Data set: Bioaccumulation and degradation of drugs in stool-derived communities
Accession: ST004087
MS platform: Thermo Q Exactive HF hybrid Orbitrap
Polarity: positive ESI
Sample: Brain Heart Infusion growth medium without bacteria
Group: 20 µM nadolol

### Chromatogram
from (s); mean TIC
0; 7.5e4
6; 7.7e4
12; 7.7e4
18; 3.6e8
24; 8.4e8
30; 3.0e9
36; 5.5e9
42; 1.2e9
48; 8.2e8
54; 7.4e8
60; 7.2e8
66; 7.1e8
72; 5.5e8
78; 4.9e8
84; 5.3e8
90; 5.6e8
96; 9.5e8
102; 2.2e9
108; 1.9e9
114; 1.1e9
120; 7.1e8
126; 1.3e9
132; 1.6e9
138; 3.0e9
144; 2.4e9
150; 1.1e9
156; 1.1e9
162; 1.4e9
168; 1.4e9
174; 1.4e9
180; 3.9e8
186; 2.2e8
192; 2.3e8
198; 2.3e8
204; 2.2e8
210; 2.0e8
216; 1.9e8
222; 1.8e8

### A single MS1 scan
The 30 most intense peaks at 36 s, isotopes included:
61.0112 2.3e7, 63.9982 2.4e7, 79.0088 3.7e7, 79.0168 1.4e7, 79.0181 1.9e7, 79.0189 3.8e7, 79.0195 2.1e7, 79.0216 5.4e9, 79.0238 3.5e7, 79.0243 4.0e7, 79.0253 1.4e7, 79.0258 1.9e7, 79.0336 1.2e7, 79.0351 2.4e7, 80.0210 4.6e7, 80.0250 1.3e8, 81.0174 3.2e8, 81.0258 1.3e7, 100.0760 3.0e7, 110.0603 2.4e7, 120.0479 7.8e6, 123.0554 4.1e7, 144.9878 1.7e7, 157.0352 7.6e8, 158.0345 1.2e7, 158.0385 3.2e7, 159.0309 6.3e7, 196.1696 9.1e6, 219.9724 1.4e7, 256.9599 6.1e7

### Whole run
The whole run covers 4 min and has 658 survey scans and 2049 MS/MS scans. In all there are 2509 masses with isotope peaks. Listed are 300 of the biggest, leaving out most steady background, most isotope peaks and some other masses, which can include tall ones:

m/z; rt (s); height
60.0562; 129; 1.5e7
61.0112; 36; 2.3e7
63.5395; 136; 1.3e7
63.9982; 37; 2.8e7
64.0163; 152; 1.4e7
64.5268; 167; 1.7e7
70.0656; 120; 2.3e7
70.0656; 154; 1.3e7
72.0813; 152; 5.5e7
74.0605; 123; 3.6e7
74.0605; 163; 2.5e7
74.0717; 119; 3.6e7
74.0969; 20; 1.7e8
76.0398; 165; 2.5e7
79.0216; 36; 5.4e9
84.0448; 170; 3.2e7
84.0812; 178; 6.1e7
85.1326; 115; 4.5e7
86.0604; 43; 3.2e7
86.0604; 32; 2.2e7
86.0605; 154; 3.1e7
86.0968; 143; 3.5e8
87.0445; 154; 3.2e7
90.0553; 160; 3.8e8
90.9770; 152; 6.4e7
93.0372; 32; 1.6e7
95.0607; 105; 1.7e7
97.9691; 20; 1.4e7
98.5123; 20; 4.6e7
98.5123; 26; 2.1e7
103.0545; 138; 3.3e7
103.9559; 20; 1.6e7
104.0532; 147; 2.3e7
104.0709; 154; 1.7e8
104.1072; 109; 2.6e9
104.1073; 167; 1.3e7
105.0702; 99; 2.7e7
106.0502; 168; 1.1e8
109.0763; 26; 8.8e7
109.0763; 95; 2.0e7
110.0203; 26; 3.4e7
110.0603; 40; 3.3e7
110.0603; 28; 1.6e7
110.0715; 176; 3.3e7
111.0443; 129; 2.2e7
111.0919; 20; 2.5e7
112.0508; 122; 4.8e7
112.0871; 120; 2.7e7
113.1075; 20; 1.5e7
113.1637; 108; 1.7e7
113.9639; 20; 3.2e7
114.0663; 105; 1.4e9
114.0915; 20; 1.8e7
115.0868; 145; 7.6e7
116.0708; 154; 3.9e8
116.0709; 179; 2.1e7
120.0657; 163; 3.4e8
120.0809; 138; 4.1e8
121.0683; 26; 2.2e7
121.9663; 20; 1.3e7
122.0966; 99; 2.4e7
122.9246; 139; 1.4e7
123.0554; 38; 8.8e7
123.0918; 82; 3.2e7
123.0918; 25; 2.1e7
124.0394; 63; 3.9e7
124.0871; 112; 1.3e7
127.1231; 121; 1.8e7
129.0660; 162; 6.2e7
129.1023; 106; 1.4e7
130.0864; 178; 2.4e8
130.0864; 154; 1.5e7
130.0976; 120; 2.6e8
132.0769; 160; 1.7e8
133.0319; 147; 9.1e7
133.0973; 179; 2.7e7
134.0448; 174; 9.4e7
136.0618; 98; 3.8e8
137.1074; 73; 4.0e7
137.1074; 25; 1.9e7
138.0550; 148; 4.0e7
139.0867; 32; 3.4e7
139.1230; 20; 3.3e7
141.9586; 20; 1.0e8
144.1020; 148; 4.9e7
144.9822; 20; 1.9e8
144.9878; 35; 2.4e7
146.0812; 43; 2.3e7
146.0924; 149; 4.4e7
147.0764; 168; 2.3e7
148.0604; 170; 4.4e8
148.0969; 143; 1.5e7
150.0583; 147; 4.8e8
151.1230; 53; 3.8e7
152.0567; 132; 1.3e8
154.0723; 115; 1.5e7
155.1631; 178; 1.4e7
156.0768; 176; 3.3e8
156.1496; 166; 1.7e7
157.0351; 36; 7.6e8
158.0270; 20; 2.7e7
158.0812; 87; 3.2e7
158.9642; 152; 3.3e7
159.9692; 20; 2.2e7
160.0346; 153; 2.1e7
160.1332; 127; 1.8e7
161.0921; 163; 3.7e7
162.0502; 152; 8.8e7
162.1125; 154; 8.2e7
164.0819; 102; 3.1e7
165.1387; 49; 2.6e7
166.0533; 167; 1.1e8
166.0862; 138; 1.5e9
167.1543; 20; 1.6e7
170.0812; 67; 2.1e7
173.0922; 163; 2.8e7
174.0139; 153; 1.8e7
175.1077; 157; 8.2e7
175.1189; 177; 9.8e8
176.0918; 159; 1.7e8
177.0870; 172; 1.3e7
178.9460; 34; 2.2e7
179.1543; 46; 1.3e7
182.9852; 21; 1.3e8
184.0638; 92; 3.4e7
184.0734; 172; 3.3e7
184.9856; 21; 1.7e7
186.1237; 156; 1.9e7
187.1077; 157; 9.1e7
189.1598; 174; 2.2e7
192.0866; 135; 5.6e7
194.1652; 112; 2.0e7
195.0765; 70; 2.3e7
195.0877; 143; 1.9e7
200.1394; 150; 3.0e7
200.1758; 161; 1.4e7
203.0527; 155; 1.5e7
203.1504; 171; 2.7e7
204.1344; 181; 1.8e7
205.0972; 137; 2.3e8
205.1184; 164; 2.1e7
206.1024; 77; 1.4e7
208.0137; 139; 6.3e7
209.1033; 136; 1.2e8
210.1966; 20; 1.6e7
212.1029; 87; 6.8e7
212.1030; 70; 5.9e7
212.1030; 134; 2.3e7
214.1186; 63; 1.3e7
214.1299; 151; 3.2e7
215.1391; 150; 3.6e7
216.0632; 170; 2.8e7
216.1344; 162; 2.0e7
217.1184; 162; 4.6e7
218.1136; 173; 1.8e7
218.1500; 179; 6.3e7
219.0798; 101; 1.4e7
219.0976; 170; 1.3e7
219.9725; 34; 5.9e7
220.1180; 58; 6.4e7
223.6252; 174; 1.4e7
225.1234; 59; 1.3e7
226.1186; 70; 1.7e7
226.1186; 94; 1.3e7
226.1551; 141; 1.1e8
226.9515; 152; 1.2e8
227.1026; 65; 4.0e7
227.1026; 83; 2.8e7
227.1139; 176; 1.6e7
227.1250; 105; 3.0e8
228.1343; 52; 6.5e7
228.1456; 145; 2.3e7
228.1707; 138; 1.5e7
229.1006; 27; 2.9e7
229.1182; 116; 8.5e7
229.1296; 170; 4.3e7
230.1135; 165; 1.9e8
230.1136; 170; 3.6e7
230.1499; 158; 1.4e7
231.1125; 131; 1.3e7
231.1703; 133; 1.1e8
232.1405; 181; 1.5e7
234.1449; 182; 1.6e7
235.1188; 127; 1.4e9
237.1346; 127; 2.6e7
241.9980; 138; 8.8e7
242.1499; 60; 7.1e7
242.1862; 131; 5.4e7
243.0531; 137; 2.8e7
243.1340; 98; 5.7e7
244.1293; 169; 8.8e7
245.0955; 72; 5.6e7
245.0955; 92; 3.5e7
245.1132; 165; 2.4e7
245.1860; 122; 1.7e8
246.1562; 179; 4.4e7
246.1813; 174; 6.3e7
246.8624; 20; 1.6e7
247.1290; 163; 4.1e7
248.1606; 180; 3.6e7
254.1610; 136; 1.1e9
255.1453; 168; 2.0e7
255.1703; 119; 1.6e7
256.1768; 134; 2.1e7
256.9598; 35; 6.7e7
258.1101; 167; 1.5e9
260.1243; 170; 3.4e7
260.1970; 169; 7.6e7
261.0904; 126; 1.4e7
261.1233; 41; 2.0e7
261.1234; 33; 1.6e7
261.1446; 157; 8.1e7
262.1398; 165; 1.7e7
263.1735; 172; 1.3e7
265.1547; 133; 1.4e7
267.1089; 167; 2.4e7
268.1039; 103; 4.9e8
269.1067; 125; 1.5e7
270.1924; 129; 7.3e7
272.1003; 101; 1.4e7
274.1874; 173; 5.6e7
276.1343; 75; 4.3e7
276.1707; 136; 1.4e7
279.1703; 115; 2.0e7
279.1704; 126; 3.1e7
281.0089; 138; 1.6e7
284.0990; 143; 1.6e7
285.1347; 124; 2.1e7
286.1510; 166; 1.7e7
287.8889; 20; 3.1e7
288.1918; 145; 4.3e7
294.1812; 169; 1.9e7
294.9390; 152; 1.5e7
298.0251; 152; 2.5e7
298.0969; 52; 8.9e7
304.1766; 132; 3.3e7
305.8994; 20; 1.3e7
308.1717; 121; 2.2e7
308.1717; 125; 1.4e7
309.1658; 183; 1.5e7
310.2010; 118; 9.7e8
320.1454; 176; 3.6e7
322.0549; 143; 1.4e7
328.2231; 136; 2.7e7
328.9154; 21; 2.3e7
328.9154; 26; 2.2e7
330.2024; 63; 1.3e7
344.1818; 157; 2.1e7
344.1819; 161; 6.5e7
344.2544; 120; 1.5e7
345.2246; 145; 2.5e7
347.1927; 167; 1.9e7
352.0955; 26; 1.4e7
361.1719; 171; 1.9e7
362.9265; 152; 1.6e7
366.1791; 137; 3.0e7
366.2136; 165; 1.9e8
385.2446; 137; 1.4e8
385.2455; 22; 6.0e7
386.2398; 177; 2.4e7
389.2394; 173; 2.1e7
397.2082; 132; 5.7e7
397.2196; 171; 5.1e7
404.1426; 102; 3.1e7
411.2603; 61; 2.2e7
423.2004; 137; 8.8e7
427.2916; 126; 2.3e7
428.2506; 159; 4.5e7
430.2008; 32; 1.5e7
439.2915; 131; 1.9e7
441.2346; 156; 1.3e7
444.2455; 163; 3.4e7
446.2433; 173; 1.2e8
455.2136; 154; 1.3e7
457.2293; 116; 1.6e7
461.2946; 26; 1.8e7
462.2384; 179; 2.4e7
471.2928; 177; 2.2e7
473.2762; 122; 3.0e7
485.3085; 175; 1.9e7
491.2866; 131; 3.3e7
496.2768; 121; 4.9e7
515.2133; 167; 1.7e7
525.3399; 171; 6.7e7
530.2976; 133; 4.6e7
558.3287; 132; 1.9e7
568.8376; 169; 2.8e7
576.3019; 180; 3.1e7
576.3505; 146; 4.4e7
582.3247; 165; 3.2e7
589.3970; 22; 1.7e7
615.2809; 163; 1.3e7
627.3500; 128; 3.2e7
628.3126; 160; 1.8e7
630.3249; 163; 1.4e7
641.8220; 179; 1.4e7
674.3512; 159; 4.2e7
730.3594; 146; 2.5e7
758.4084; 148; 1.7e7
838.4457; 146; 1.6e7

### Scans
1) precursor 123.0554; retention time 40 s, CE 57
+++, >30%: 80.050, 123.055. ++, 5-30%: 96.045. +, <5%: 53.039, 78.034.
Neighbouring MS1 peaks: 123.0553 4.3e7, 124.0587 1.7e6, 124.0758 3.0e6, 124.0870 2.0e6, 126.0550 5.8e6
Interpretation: Neutral formula C6H6N2O ([M+H]+); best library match Nicotinamide, SMILES NC(=O)c1cccnc1. Class: Pyridines and derivatives.
Peak assignments: 123.055 C6H7N2O+ (precursor); 96.045 C5H6NO+ (loss of HCN); 80.050 C5H6N+ (loss of HNCO); 78.034 C5H4N+ (loss of CH3NO); 53.039 C4H5+ (loss of C2H2N2O)

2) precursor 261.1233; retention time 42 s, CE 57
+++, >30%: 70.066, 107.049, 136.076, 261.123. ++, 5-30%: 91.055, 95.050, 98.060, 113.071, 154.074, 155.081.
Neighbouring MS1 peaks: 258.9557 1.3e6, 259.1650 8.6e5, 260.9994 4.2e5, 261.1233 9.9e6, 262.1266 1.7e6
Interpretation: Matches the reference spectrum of cyclo(tyrosyl-prolyl). Formula C14H16N2O3, ion [M+H]+, structure c1cc(CC2N=C(O)C3CCCN3C2=O)ccc1O.
Peak assignments: 261.123 C14H17N2O3+ (precursor); 155.081 C7H11N2O2+ (*C1N=C(O)C2CCCN2C1=O); 154.074 C7H10N2O2+•; 136.076 C8H10NO+ tyrosine immonium; 113.071 C5H9N2O+ (loss of C9H8O2); 107.049 C7H7O+ hydroxybenzyl; 98.060 C5H8NO+ (loss of C9H9NO2); 95.050 C6H7O+ (*c1ccc(O)cc1); 91.055 C7H7+ benzyl/tropylium; 70.066 C4H8N+ pyrrolinium (proline/pyrrolidine immonium)

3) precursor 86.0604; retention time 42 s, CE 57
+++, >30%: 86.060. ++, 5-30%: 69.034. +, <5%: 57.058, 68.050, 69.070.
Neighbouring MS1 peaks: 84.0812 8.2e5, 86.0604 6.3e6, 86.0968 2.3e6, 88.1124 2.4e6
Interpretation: [M+H]+ of C4H7NO; a weak lead is 2-Pyrrolidinone, OC1=NCCC1 or something close to it.
Candidates, with the chance of each: 2-Pyrrolidinone, OC1=NCCC1 as [M+H]+, p=22%; gamma-Aminobutyric acid, NCCCC(=O)O as [M+H-H2O]+, p=5%; something else, p=73%
Peak assignments: 86.060 C4H8NO+ (precursor); 69.034 C4H5O+ (loss of NH3); 68.050 C4H6N+ (loss of H2O)

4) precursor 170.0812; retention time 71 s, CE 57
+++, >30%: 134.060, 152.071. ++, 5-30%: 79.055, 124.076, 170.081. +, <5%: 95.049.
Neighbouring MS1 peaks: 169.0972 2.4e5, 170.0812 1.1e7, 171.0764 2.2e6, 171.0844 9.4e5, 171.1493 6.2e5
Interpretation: Level 2: pyridoxine | C8H11NO3 | [M+H]+ | c1(O)c(C)ncc(CO)c1CO Regioisomers cannot be ruled out by MS2. Class: Organoheterocyclic compounds / Pyridines and derivatives.
Peak assignments: 170.081 C8H12NO3+ (precursor); 152.071 C8H10NO2+ (loss of H2O); 134.060 C8H8NO+ (loss of 2 H2O); 124.076 C7H10NO+ (loss of CH2O2); 95.049 C6H7O+ (loss of C2H5NO2); 79.055 C6H7+ (loss of C2H5NO3)

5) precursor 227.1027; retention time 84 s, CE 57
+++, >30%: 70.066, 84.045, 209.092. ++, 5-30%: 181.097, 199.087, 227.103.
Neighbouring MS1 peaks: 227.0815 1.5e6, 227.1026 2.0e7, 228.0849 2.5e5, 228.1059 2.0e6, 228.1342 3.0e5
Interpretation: [M+H]+ of C10H14N2O4; a weak lead is Cyclo(Pro-Glu), O=C(O)CCC1NC(=O)C2CCCN2C1=O or something close to it.
Peak assignments: 227.103 C10H15N2O4+ (precursor); 209.092 C10H13N2O3+ (loss of H2O); 181.097 C9H13N2O2+ (loss of CH2O2); 84.045 C4H6NO+ (loss of C6H9NO3); 70.066 C4H8N+ (loss of C6H7NO4)

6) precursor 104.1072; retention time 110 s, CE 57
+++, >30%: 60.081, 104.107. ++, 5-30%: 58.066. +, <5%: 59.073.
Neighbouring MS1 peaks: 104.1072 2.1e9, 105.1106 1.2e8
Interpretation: [M]+ of C5H14NO: Choline, C[N+](C)(C)CCO. Likely class: Organonitrogen compounds.
Candidates for C5H14NO [M]+, with the chance of each: Choline, C[N+](C)(C)CCO, p=93%; something else, p=7%
Peak assignments: 104.107 C5H14NO+ (precursor); 60.081 C3H10N+ protonated trimethylamine; 58.066 C3H8N+ dimethyliminium

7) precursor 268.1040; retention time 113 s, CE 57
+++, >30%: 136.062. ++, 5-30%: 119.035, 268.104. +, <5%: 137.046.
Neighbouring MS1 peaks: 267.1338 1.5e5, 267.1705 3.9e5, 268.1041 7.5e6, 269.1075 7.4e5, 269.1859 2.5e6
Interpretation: C10H13N5O4, seen as [M+H]+. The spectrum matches Adenosine, Nc1ncnc2c1ncn2C1OC(CO)C(O)C1O (MSI level 2).
Peak assignments: 268.104 C10H14N5O4+ (precursor); 137.046 C5H5N4O+ (loss of C5H9NO3); 136.062 C5H6N5+ protonated adenine; 119.035 C5H3N4+ (loss of C5H11NO4)

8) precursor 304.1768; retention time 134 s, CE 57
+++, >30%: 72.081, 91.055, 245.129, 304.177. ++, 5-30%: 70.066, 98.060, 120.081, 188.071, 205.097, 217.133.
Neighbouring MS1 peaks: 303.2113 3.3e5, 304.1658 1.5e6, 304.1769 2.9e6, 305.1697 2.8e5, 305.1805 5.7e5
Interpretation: Likely N=C(N)NCCCC1NC(=O)C(Cc2ccccc2)NC1=O or a close isomer (C15H21N5O2, [M+H]+). Likely class: Carboxylic acids and derivatives.
Peak assignments: 304.177 C15H22N5O2+ (precursor); 245.129 C14H17N2O2+ (loss of CH5N3); 217.133 C13H17N2O+ (loss of C2H5N3O); 205.097 C11H13N2O2+ (loss of C4H9N3); 188.071 C11H10NO2+ (loss of C4H12N4); 120.081 C8H10N+ (loss of C7H12N4O2); 98.060 C5H8NO+; 91.055 C7H7+; 72.081 C4H10N+; 70.066 C4H8N+

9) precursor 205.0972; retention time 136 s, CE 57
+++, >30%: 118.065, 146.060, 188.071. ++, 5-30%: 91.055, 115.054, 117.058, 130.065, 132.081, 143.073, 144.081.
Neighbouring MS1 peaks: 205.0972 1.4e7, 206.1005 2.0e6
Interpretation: [M+H]+ of Tryptophan (C11H12N2O2); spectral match. NC(Cc1c[nH]c2ccccc12)C(=O)O Stereochemistry is not determined.
Peak assignments: 188.071 C11H10NO2+ (loss of NH3); 146.060 C9H8NO+ (loss of C2H5NO); 144.081 C10H10N+ (loss of CH3NO2); 143.073 C10H9N+•; 132.081 C9H10N+ (*Cc1c[nH]c2ccccc12); 130.065 C9H8N+ indolylmethyl (quinolinium); 118.065 C8H8N+ (*c1c[nH]c2ccccc12); 117.058 C8H7N+•; 115.054 C9H7+ (loss of C2H6N2O2); 91.055 C7H7+ (loss of C4H6N2O2)

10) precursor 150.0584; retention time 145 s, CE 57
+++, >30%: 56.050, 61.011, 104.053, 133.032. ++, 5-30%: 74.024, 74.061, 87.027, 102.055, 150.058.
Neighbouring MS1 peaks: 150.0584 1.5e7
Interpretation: [M+H]+ of Methionine (C5H11NO2S); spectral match. CSCCC(N)C(=O)O Isomers are not excluded.
Peak assignments: 150.058 C5H12NO2S+ (precursor); 133.032 C5H9O2S+ (loss of NH3); 104.053 C4H10NS+ (loss of CH2O2); 102.055 C4H8NO2+ (loss of CH4S); 87.027 C4H7S+ (loss of CH5NO2); 74.061 C3H8NO+ (loss of C2H4OS); 74.024 C2H4NO2+ (loss of C3H8S); 61.011 C2H5S+ (loss of C3H7NO2); 56.050 C3H6N+ (loss of C2H6O2S)

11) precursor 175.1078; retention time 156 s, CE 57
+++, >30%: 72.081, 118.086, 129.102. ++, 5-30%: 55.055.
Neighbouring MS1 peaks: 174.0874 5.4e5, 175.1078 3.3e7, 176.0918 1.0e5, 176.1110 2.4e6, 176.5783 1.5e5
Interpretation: Gly-Val, C7H14N2O3, [M+H]+, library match (level 2). SMILES CC(C)C(N=C(O)CN)C(=O)O Isomers are not excluded.
Peak assignments: 129.102 C6H13N2O+ (loss of CH2O2); 118.086 C5H12NO2+ (loss of C2H3NO); 72.081 C4H10N+ valine immonium; 55.055 C4H7+ (loss of C3H8N2O3)

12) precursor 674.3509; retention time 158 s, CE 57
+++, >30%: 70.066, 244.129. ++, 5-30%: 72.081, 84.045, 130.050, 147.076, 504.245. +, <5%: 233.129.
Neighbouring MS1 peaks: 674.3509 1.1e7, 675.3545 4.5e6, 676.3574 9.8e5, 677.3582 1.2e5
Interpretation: [M+H]+ of C32H47N7O9; a weak lead is CC(N)C(=O)NC(C(=O)N1CCCC1C(=O)NC(Cc1ccc(O)cc1)C(=O)N1CCCC1C(=O)NC(CCC(N)=O)C(=O)O)C(C)C or something close to it. Likely class: Carboxylic acids and derivatives.
Peak assignments: 504.245 C24H34N5O7+ (loss of C8H14N2O2); 244.129 C10H18N3O4+; 233.129 C13H17N2O2+; 147.076 C5H11N2O3+; 130.050 C5H8NO3+; 84.045 C4H6NO+; 72.081 C4H10N+; 70.066 C4H8N+

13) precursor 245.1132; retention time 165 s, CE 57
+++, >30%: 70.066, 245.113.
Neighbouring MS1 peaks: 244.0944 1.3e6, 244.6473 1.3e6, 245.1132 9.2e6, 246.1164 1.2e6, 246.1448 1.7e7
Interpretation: Likely Prolylglutamic acid, O=C(O)CCC(NC(=O)C1CCCN1)C(=O)O or a close isomer (C10H16N2O5, [M+H]+). Likely class: Carboxylic acids and derivatives.
Peak assignments: 245.113 C10H17N2O5+ (precursor); 70.066 C4H8N+ (loss of C6H9NO5)

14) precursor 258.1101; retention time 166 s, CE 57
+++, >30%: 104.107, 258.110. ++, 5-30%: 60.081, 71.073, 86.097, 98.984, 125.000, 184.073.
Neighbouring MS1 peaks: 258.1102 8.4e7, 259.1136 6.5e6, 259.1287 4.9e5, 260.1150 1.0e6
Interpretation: C8H20NO6P, seen as [M+H]+. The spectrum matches Glycero-3-phosphocholine, C[N+](C)(C)CCOP(=O)([O-])OCC(O)CO (MSI level 2). Belongs to Lipids and lipid-like molecules > Glycerophospholipids.
Peak assignments: 258.110 C8H21NO6P+ (precursor); 184.073 C5H15NO4P+ (loss of C3H6O2); 125.000 C2H6O4P+ (loss of C6H15NO2); 104.107 C5H14NO+ (loss of C3H7O5P); 98.984 H4O4P+ (loss of C8H17NO2); 86.097 C5H12N+ (loss of C3H9O6P); 60.081 C3H10N+ (loss of C5H11O6P)

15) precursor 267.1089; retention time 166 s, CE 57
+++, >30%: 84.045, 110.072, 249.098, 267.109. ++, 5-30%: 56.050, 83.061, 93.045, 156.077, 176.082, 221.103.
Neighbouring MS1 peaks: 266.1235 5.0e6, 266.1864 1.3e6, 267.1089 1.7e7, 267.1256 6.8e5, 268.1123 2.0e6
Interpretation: [M+H]+ of C11H14N4O4; a weak lead is O=C1CCC(C(=O)NC(Cc2cnc[nH]2)C(=O)O)N1 or something close to it. Likely class: Carboxylic acids and derivatives.
Peak assignments: 267.109 C11H15N4O4+ (precursor); 249.098 C11H13N4O3+ (loss of H2O); 221.103 C10H13N4O2+ (loss of CH2O2); 176.082 C9H10N3O+ (loss of C2H5NO3); 156.077 C6H10N3O2+ (loss of C5H5NO2); 110.072 C5H8N3+ (loss of C6H7NO4); 93.045 C5H5N2+ (loss of C6H10N2O4); 84.045 C4H6NO+ (loss of C7H9N3O3); 83.061 C4H7N2+ (loss of C7H8N2O4); 56.050 C3H6N+

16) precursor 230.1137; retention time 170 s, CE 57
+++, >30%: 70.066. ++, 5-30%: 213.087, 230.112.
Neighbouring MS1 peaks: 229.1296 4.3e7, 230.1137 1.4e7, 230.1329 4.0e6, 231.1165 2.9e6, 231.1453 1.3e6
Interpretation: [M+H]+ of C9H15N3O4; a weak lead is prolylasparagine, NC(=O)CC(NC(=O)C1CCCN1)C(=O)O or something close to it. Likely class: Peptidomimetics.
Peak assignments: 230.112 C9H16N3O4+ (precursor); 213.087 C9H13N2O4+ (loss of NH3); 70.066 C4H8N+ (loss of C5H8N2O4)

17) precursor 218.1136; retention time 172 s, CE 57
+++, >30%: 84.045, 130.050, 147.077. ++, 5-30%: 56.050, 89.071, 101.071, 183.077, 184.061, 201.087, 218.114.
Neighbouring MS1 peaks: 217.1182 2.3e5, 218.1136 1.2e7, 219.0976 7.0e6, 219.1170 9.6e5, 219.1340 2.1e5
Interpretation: [M+H]+ of C8H15N3O4; a weak lead is Alanyl-l-glutamine, CC(N)C(=O)NC(CCC(N)=O)C(=O)O or something close to it. Likely class: Carboxylic acids and derivatives.
Peak assignments: 218.114 C8H16N3O4+ (precursor); 201.087 C8H13N2O4+ (loss of NH3); 183.077 C8H11N2O3+ (loss of H2O + NH3); 147.077 C5H11N2O3+ (loss of C3H5NO); 130.050 C5H8NO3+ (loss of C3H8N2O); 101.071 C4H9N2O+ (loss of C4H7NO3); 89.071 C3H9N2O+ (loss of C5H7NO3); 84.045 C4H6NO+ (loss of C4H10N2O3); 56.050 C3H6N+ (loss of C5H10N2O4)

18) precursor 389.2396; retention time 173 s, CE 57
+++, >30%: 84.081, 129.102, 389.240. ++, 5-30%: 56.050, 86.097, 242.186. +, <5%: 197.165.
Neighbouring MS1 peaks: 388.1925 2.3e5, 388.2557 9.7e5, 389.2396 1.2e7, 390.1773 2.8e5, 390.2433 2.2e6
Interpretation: [M+H]+ of C17H32N4O6; a weak lead is Lys-Ile-Glu, CCC(C)C(NC(=O)C(N)CCCCN)C(=O)NC(CCC(=O)O)C(=O)O or something close to it.
Candidates for C17H32N4O6 [M+H]+, with the chance of each: Lys-Ile-Glu, CCC(C)C(NC(=O)C(N)CCCCN)C(=O)NC(CCC(=O)O)C(=O)O, p=30%; Lys-Leu-Glu, CC(C)CC(NC(=O)C(N)CCCCN)C(=O)NC(CCC(=O)O)C(=O)O, p=11%; something else, p=59%
Peak assignments: 389.240 C17H33N4O6+ (precursor); 242.186 C12H24N3O2+ (loss of C5H9NO4); 197.165 C11H21N2O+ (loss of C6H12N2O5); 129.102 C6H13N2O+; 86.097 C5H12N+; 84.081 C5H10N+; 56.050 C3H6N+

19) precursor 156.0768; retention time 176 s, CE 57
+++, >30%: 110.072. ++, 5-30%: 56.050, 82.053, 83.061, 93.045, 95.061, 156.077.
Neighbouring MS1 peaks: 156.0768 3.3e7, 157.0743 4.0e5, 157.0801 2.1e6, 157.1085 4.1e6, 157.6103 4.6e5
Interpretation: C6H9N3O2, seen as [M+H]+. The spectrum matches histidine, NC(Cc1cnc[nH]1)C(=O)O (MSI level 2). Stereochemistry is not determined. Compound class: Carboxylic acids and derivatives.
Peak assignments: 156.077 C6H10N3O2+ (precursor); 110.072 C5H8N3+ histidine immonium; 95.061 C5H7N2+ (loss of CH3NO2); 93.045 C5H5N2+ (loss of CH5NO2); 83.061 C4H7N2+ (*Cc1cnc[nH]1); 56.050 C3H6N+ (loss of C3H4N2O2)

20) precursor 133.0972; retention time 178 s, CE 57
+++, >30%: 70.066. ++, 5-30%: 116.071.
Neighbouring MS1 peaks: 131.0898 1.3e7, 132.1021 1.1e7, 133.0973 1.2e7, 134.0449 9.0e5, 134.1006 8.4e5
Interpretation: Likely Ornithine, NCCCC(N)C(=O)O (C5H12N2O2, [M+H]+).
Candidates for C5H12N2O2 [M+H]+, with the chance of each: Ornithine, NCCCC(N)C(=O)O, p=83%; something else, p=17%
Peak assignments: 116.071 C5H10NO2+ (loss of NH3); 70.066 C4H8N+ (loss of CH5NO2)

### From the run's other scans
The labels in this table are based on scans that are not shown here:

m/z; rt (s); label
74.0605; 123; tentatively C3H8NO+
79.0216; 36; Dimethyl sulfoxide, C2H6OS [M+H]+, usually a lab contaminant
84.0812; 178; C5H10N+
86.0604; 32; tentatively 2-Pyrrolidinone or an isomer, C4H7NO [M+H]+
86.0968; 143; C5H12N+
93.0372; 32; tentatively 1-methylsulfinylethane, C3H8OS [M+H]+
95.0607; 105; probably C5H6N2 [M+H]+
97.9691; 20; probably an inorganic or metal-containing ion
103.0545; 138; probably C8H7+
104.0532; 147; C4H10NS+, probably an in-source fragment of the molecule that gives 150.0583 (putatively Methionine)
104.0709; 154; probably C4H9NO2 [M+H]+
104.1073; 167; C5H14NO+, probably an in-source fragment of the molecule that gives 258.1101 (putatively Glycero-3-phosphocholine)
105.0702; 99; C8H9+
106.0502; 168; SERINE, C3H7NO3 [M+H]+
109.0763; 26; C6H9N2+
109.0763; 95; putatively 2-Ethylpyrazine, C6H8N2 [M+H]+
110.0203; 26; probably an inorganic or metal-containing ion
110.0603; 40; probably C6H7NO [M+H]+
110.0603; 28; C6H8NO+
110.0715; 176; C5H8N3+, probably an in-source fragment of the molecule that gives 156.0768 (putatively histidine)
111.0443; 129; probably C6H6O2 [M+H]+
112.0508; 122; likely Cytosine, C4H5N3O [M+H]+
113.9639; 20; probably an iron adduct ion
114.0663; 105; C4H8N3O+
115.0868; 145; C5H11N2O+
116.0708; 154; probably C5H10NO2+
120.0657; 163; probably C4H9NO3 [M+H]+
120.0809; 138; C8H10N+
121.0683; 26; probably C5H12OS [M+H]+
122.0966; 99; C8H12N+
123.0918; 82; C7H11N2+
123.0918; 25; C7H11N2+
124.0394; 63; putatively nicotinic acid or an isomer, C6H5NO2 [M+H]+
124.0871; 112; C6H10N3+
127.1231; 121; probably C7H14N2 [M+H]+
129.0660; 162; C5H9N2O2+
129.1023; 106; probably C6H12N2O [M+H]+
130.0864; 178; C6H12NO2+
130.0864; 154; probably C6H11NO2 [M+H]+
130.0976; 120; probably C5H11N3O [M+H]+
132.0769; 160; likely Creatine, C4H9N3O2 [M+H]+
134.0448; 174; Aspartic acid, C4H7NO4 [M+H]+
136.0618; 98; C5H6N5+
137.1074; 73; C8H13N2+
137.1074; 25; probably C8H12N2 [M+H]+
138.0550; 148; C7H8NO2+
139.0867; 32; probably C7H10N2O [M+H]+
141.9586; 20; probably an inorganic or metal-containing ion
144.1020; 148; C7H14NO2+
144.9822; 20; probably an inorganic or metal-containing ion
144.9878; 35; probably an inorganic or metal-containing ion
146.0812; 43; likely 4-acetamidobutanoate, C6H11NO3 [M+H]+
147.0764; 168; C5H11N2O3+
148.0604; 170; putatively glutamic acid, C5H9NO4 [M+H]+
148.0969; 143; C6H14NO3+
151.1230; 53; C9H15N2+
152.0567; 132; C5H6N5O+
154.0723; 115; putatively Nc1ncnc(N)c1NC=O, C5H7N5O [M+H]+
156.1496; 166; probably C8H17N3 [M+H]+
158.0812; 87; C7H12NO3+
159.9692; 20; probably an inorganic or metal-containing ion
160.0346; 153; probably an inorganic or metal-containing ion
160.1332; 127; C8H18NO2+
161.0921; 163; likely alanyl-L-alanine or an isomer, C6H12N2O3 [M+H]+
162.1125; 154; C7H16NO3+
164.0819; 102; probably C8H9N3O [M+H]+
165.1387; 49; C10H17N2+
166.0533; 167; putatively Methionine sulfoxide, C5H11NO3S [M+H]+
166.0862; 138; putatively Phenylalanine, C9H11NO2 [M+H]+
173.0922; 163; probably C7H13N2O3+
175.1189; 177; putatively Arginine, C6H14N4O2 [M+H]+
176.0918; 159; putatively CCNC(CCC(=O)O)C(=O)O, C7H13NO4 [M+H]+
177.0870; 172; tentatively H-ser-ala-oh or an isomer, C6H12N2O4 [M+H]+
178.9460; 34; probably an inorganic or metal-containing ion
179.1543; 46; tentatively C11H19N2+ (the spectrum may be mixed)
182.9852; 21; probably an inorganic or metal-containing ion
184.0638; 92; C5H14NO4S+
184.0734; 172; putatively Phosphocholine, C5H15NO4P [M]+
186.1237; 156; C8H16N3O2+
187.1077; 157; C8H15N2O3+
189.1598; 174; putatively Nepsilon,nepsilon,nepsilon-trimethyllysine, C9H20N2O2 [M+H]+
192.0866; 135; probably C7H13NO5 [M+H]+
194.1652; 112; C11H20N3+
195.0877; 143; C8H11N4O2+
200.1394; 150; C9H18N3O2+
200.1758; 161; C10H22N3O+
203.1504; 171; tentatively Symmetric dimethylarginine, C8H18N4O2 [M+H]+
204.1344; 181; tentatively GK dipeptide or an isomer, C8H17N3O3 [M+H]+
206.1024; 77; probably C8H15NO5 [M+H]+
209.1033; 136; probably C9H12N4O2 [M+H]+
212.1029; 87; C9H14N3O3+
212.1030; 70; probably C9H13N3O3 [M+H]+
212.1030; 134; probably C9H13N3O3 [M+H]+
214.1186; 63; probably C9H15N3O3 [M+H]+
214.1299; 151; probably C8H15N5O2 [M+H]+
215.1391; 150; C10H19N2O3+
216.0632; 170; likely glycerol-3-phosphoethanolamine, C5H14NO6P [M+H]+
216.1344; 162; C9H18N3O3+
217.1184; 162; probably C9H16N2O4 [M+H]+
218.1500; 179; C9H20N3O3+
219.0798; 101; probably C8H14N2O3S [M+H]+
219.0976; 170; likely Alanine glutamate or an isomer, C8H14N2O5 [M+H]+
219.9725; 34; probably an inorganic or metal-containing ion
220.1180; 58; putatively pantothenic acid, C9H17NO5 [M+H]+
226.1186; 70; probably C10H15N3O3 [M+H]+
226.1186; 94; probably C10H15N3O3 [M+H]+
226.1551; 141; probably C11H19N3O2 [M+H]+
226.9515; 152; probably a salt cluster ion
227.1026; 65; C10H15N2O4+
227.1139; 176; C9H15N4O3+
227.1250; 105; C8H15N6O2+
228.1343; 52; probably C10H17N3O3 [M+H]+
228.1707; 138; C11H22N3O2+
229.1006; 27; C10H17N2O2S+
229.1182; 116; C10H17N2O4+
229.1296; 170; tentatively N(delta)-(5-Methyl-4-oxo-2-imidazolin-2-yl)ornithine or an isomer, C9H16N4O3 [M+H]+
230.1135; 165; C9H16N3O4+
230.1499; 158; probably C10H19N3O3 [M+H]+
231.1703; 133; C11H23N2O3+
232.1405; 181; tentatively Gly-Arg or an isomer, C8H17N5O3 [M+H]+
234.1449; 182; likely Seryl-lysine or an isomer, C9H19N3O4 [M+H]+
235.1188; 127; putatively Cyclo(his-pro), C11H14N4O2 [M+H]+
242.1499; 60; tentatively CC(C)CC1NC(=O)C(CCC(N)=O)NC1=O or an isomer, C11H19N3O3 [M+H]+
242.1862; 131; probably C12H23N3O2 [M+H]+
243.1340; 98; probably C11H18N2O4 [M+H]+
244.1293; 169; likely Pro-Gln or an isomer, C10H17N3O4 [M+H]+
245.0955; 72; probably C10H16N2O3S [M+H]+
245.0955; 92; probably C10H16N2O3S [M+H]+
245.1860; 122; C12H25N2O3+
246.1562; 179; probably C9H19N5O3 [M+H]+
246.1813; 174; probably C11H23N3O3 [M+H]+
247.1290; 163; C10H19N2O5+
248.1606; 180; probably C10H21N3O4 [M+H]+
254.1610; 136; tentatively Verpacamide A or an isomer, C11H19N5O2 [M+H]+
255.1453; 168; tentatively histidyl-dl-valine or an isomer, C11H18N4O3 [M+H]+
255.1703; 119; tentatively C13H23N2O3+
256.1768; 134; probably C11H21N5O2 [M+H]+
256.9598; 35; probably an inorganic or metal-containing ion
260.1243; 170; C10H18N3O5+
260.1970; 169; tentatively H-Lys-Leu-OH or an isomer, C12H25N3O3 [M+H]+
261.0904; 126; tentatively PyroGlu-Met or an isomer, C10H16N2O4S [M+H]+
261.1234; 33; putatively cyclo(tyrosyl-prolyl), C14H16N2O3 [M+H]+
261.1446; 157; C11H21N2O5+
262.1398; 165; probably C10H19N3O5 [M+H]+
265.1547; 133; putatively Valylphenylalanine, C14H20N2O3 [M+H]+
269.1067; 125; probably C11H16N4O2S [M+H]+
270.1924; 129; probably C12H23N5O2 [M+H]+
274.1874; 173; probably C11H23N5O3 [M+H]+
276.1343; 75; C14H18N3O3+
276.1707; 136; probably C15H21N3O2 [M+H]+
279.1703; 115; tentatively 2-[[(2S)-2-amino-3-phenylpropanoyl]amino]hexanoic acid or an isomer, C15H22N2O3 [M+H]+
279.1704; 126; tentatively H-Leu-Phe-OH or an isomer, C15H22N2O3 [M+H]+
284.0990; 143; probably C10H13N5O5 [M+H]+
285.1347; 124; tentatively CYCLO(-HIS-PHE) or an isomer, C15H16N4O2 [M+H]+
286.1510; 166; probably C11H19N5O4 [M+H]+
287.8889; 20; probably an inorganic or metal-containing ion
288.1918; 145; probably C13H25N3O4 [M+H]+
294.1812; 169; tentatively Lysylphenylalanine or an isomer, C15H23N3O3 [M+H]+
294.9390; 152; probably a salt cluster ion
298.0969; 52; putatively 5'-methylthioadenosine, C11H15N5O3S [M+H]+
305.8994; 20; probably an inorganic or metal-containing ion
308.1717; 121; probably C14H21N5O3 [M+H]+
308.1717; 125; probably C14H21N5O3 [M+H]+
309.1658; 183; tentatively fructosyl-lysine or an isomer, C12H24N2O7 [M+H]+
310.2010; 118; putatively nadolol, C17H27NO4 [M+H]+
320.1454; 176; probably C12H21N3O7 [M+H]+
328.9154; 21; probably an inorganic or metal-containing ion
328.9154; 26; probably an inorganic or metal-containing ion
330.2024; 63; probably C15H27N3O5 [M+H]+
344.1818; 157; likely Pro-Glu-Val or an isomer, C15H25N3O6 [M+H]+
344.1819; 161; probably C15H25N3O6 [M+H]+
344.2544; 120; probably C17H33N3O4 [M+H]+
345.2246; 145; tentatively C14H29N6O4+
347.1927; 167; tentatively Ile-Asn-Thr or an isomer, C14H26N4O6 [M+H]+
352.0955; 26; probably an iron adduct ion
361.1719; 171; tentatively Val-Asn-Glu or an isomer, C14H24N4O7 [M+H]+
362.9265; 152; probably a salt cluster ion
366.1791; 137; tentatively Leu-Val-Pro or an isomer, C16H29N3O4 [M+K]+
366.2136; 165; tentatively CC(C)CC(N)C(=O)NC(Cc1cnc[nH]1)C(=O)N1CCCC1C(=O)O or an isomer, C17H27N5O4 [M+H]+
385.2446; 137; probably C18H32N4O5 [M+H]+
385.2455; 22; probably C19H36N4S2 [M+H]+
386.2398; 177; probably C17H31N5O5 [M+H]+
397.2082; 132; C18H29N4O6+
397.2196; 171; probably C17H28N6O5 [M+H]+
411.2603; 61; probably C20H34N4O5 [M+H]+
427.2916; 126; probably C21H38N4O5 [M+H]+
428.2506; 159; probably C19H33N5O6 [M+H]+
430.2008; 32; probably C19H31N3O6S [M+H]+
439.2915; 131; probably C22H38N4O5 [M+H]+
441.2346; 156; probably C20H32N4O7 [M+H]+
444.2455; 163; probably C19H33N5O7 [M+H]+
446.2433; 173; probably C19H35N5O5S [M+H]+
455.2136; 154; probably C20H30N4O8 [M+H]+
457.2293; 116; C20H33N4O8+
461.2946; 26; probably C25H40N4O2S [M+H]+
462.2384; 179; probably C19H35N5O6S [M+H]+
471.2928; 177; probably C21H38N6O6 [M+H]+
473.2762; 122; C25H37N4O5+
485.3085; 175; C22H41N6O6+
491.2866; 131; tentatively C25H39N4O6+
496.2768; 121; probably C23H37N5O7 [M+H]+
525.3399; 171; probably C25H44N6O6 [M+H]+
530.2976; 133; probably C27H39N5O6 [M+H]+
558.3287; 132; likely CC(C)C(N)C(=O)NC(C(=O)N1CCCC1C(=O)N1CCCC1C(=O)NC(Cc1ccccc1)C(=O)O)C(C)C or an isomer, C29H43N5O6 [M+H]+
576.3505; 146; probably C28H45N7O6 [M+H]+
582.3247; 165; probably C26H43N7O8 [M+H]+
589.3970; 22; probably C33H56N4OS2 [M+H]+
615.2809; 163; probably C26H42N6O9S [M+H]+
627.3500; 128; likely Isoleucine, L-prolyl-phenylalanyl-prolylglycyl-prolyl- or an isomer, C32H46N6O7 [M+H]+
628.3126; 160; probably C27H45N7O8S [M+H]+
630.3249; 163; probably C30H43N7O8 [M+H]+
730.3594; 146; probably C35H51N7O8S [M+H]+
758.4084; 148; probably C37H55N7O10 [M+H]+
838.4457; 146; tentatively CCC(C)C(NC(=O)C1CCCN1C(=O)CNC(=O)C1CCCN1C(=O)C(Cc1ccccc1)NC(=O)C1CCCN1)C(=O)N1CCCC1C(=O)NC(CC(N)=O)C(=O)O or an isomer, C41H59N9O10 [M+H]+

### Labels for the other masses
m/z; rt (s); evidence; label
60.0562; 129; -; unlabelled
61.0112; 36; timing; probably [M+H-H2O]+ of the molecule that gives 79.0216 (Dimethyl sulfoxide), usually a lab contaminant
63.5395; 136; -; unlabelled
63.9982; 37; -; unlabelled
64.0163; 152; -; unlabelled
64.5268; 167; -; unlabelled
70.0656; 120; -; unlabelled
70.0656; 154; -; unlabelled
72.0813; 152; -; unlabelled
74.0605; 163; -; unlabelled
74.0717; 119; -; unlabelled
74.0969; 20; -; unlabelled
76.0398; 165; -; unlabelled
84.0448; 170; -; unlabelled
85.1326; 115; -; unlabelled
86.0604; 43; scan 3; tentatively 2-Pyrrolidinone or an isomer, C4H7NO [M+H]+
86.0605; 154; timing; probably [M+H-H2O]+ of the molecule that gives 104.0709 (C4H9NO2)
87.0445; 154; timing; probably [M+H-NH3]+ of the molecule that gives 104.0709 (C4H9NO2)
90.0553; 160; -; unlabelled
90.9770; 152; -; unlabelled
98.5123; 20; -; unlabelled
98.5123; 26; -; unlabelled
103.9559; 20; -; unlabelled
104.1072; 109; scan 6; Choline, C5H14NO [M]+
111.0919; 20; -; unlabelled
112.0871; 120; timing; probably [M+H-H2O]+ of the molecule that gives 130.0976 (C5H11N3O)
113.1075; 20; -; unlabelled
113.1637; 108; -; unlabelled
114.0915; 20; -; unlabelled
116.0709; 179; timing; probably [M+H-NH3]+ of the molecule that gives 133.0973 (likely Ornithine)
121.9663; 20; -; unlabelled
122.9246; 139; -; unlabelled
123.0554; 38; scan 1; putatively Nicotinamide, C6H6N2O [M+H]+
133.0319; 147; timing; probably [M+H-NH3]+ of the molecule that gives 150.0583 (putatively Methionine)
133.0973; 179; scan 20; likely Ornithine, C5H12N2O2 [M+H]+
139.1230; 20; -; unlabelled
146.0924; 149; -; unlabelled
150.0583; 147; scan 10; putatively Methionine, C5H11NO2S [M+H]+
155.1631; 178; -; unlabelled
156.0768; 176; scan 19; putatively histidine, C6H9N3O2 [M+H]+
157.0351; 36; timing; probably [2M+H]+ of the molecule that gives 79.0216 (Dimethyl sulfoxide), usually a lab contaminant
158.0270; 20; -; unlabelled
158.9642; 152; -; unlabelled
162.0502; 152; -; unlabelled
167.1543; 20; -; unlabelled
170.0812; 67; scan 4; putatively pyridoxine, C8H11NO3 [M+H]+
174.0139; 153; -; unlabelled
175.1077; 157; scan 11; putatively Gly-Val, C7H14N2O3 [M+H]+
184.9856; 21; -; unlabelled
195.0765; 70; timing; probably [M+H-NH3]+ of the molecule that gives 212.1030 (C9H13N3O3)
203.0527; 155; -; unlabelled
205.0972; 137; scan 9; putatively Tryptophan, C11H12N2O2 [M+H]+
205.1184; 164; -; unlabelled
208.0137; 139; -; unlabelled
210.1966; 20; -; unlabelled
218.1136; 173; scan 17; tentatively Alanyl-l-glutamine or an isomer, C8H15N3O4 [M+H]+
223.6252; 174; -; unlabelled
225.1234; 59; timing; probably [M+H-NH3]+ of the molecule that gives 242.1499 (tentatively CC(C)CC1NC(=O)C(CCC(N)=O)NC1=O or an isomer)
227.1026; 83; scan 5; tentatively Cyclo(Pro-Glu) or an isomer, C10H14N2O4 [M+H]+
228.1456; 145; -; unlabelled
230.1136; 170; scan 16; tentatively prolylasparagine or an isomer, C9H15N3O4 [M+H]+
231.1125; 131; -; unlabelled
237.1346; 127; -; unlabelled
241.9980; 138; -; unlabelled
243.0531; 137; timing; probably [M+K]+ of the molecule that gives 205.0972 (putatively Tryptophan)
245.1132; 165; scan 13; likely Prolylglutamic acid or an isomer, C10H16N2O5 [M+H]+
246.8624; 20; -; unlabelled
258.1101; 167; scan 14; putatively Glycero-3-phosphocholine, C8H20NO6P [M+H]+
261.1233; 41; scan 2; putatively cyclo(tyrosyl-prolyl), C14H16N2O3 [M+H]+
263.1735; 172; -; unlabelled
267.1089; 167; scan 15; tentatively O=C1CCC(C(=O)NC(Cc2cnc[nH]2)C(=O)O)N1 or an isomer, C11H14N4O4 [M+H]+
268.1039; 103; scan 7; putatively Adenosine, C10H13N5O4 [M+H]+
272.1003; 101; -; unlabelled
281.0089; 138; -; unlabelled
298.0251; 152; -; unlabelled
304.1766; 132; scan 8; likely N=C(N)NCCCC1NC(=O)C(Cc2ccccc2)NC1=O or an isomer, C15H21N5O2 [M+H]+
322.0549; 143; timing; probably [M+K]+ of the molecule that gives 284.0990 (C10H13N5O5)
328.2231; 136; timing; probably [M+H]+ of the molecule that gives 366.1791 (tentatively Leu-Val-Pro or an isomer)
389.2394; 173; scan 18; tentatively Lys-Ile-Glu or an isomer, C17H32N4O6 [M+H]+
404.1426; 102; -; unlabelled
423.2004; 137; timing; probably [M+K]+ of the molecule that gives 385.2446 (C18H32N4O5)
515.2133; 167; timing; probably [2M+H]+ of the molecule that gives 258.1101 (putatively Glycero-3-phosphocholine)
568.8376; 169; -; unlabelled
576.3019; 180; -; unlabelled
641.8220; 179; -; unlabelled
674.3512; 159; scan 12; tentatively CC(N)C(=O)NC(C(=O)N1CCCC1C(=O)NC(Cc1ccc(O)cc1)C(=O)N1CCCC1C(=O)NC(CCC(N)=O)C(=O)O)C(C)C or an isomer, C32H47N7O9 [M+H]+

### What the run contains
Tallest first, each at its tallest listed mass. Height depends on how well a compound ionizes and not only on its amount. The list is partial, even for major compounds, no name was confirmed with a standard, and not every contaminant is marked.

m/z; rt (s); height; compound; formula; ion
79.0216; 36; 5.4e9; Dimethyl sulfoxide, usually a lab contaminant; C2H6OS; [M+H]+
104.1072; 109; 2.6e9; Choline; C5H14NO; [M]+
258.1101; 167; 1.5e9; putatively Glycero-3-phosphocholine; C8H20NO6P; [M+H]+
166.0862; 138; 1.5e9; putatively Phenylalanine; C9H11NO2; [M+H]+
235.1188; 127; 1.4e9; putatively Cyclo(his-pro); C11H14N4O2; [M+H]+
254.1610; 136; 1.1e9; tentatively Verpacamide A or an isomer; C11H19N5O2; [M+H]+
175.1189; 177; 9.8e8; putatively Arginine; C6H14N4O2; [M+H]+
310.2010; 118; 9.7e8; putatively nadolol; C17H27NO4; [M+H]+
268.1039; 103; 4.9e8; putatively Adenosine; C10H13N5O4; [M+H]+
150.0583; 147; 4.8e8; putatively Methionine; C5H11NO2S; [M+H]+
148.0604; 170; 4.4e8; putatively glutamic acid; C5H9NO4; [M+H]+
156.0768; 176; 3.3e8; putatively histidine; C6H9N3O2; [M+H]+
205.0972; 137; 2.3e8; putatively Tryptophan; C11H12N2O2; [M+H]+
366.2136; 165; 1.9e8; tentatively CC(C)CC(N)C(=O)NC(Cc1cnc[nH]1)C(=O)N1CCCC1C(=O)O or an isomer; C17H27N5O4; [M+H]+
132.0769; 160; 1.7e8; likely Creatine; C4H9N3O2; [M+H]+
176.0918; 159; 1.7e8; putatively CCNC(CCC(=O)O)C(=O)O; C7H13NO4; [M+H]+
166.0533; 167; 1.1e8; putatively Methionine sulfoxide; C5H11NO3S; [M+H]+
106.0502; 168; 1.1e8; SERINE; C3H7NO3; [M+H]+
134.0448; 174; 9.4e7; Aspartic acid; C4H7NO4; [M+H]+
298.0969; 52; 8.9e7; putatively 5'-methylthioadenosine; C11H15N5O3S; [M+H]+
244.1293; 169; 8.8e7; likely Pro-Gln or an isomer; C10H17N3O4; [M+H]+
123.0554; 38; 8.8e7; putatively Nicotinamide; C6H6N2O; [M+H]+
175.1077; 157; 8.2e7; putatively Gly-Val; C7H14N2O3; [M+H]+
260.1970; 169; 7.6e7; tentatively H-Lys-Leu-OH or an isomer; C12H25N3O3; [M+H]+
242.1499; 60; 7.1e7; tentatively CC(C)CC1NC(=O)C(CCC(N)=O)NC1=O or an isomer; C11H19N3O3; [M+H]+
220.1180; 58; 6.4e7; putatively pantothenic acid; C9H17NO5; [M+H]+
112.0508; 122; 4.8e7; likely Cytosine; C4H5N3O; [M+H]+
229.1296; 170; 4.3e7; tentatively N(delta)-(5-Methyl-4-oxo-2-imidazolin-2-yl)ornithine or an isomer; C9H16N4O3; [M+H]+
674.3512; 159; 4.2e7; tentatively CC(N)C(=O)NC(C(=O)N1CCCC1C(=O)NC(Cc1ccc(O)cc1)C(=O)N1CCCC1C(=O)NC(CCC(N)=O)C(=O)O)C(C)C or an isomer; C32H47N7O9; [M+H]+
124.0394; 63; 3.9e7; putatively nicotinic acid or an isomer; C6H5NO2; [M+H]+
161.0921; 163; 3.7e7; likely alanyl-L-alanine or an isomer; C6H12N2O3; [M+H]+
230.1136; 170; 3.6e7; tentatively prolylasparagine or an isomer; C9H15N3O4; [M+H]+
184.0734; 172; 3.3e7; putatively Phosphocholine; C5H15NO4P; [M]+
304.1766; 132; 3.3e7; likely N=C(N)NCCCC1NC(=O)C(Cc2ccccc2)NC1=O or an isomer; C15H21N5O2; [M+H]+
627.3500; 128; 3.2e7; likely Isoleucine, L-prolyl-phenylalanyl-prolylglycyl-prolyl- or an isomer; C32H46N6O7; [M+H]+
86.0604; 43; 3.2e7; tentatively 2-Pyrrolidinone or an isomer; C4H7NO; [M+H]+
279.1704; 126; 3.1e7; tentatively H-Leu-Phe-OH or an isomer; C15H22N2O3; [M+H]+
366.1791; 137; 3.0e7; tentatively Leu-Val-Pro or an isomer; C16H29N3O4; [M+K]+
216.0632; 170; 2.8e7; likely glycerol-3-phosphoethanolamine; C5H14NO6P; [M+H]+
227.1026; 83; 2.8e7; tentatively Cyclo(Pro-Glu) or an isomer; C10H14N2O4; [M+H]+
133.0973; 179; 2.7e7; likely Ornithine; C5H12N2O2; [M+H]+
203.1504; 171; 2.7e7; tentatively Symmetric dimethylarginine; C8H18N4O2; [M+H]+
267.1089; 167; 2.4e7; tentatively O=C1CCC(C(=O)NC(Cc2cnc[nH]2)C(=O)O)N1 or an isomer; C11H14N4O4; [M+H]+
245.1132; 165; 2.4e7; likely Prolylglutamic acid or an isomer; C10H16N2O5; [M+H]+
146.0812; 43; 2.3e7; likely 4-acetamidobutanoate; C6H11NO3; [M+H]+
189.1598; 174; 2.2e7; putatively Nepsilon,nepsilon,nepsilon-trimethyllysine; C9H20N2O2; [M+H]+
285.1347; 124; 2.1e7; tentatively CYCLO(-HIS-PHE) or an isomer; C15H16N4O2; [M+H]+
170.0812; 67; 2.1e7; putatively pyridoxine; C8H11NO3; [M+H]+
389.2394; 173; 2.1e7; tentatively Lys-Ile-Glu or an isomer; C17H32N4O6; [M+H]+
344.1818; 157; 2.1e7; likely Pro-Glu-Val or an isomer; C15H25N3O6; [M+H]+
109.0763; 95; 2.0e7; putatively 2-Ethylpyrazine; C6H8N2; [M+H]+
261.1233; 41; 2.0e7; putatively cyclo(tyrosyl-prolyl); C14H16N2O3; [M+H]+
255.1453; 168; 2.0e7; tentatively histidyl-dl-valine or an isomer; C11H18N4O3; [M+H]+
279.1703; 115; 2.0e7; tentatively 2-[[(2S)-2-amino-3-phenylpropanoyl]amino]hexanoic acid or an isomer; C15H22N2O3; [M+H]+
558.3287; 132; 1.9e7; likely CC(C)C(N)C(=O)NC(C(=O)N1CCCC1C(=O)N1CCCC1C(=O)NC(Cc1ccccc1)C(=O)O)C(C)C or an isomer; C29H43N5O6; [M+H]+
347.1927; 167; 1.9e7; tentatively Ile-Asn-Thr or an isomer; C14H26N4O6; [M+H]+
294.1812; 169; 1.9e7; tentatively Lysylphenylalanine or an isomer; C15H23N3O3; [M+H]+
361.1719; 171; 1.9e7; tentatively Val-Asn-Glu or an isomer; C14H24N4O7; [M+H]+
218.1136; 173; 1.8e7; tentatively Alanyl-l-glutamine or an isomer; C8H15N3O4; [M+H]+
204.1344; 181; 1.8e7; tentatively GK dipeptide or an isomer; C8H17N3O3; [M+H]+
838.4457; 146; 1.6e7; tentatively CCC(C)C(NC(=O)C1CCCN1C(=O)CNC(=O)C1CCCN1C(=O)C(Cc1ccccc1)NC(=O)C1CCCN1)C(=O)N1CCCC1C(=O)NC(CC(N)=O)C(=O)O or an isomer; C41H59N9O10; [M+H]+
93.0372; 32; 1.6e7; tentatively 1-methylsulfinylethane; C3H8OS; [M+H]+
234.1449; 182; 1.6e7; likely Seryl-lysine or an isomer; C9H19N3O4; [M+H]+
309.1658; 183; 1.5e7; tentatively fructosyl-lysine or an isomer; C12H24N2O7; [M+H]+
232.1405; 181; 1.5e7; tentatively Gly-Arg or an isomer; C8H17N5O3; [M+H]+
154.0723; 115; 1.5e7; putatively Nc1ncnc(N)c1NC=O; C5H7N5O; [M+H]+
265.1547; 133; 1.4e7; putatively Valylphenylalanine; C14H20N2O3; [M+H]+
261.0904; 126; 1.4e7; tentatively PyroGlu-Met or an isomer; C10H16N2O4S; [M+H]+
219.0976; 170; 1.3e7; likely Alanine glutamate or an isomer; C8H14N2O5; [M+H]+
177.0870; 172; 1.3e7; tentatively H-ser-ala-oh or an isomer; C6H12N2O4; [M+H]+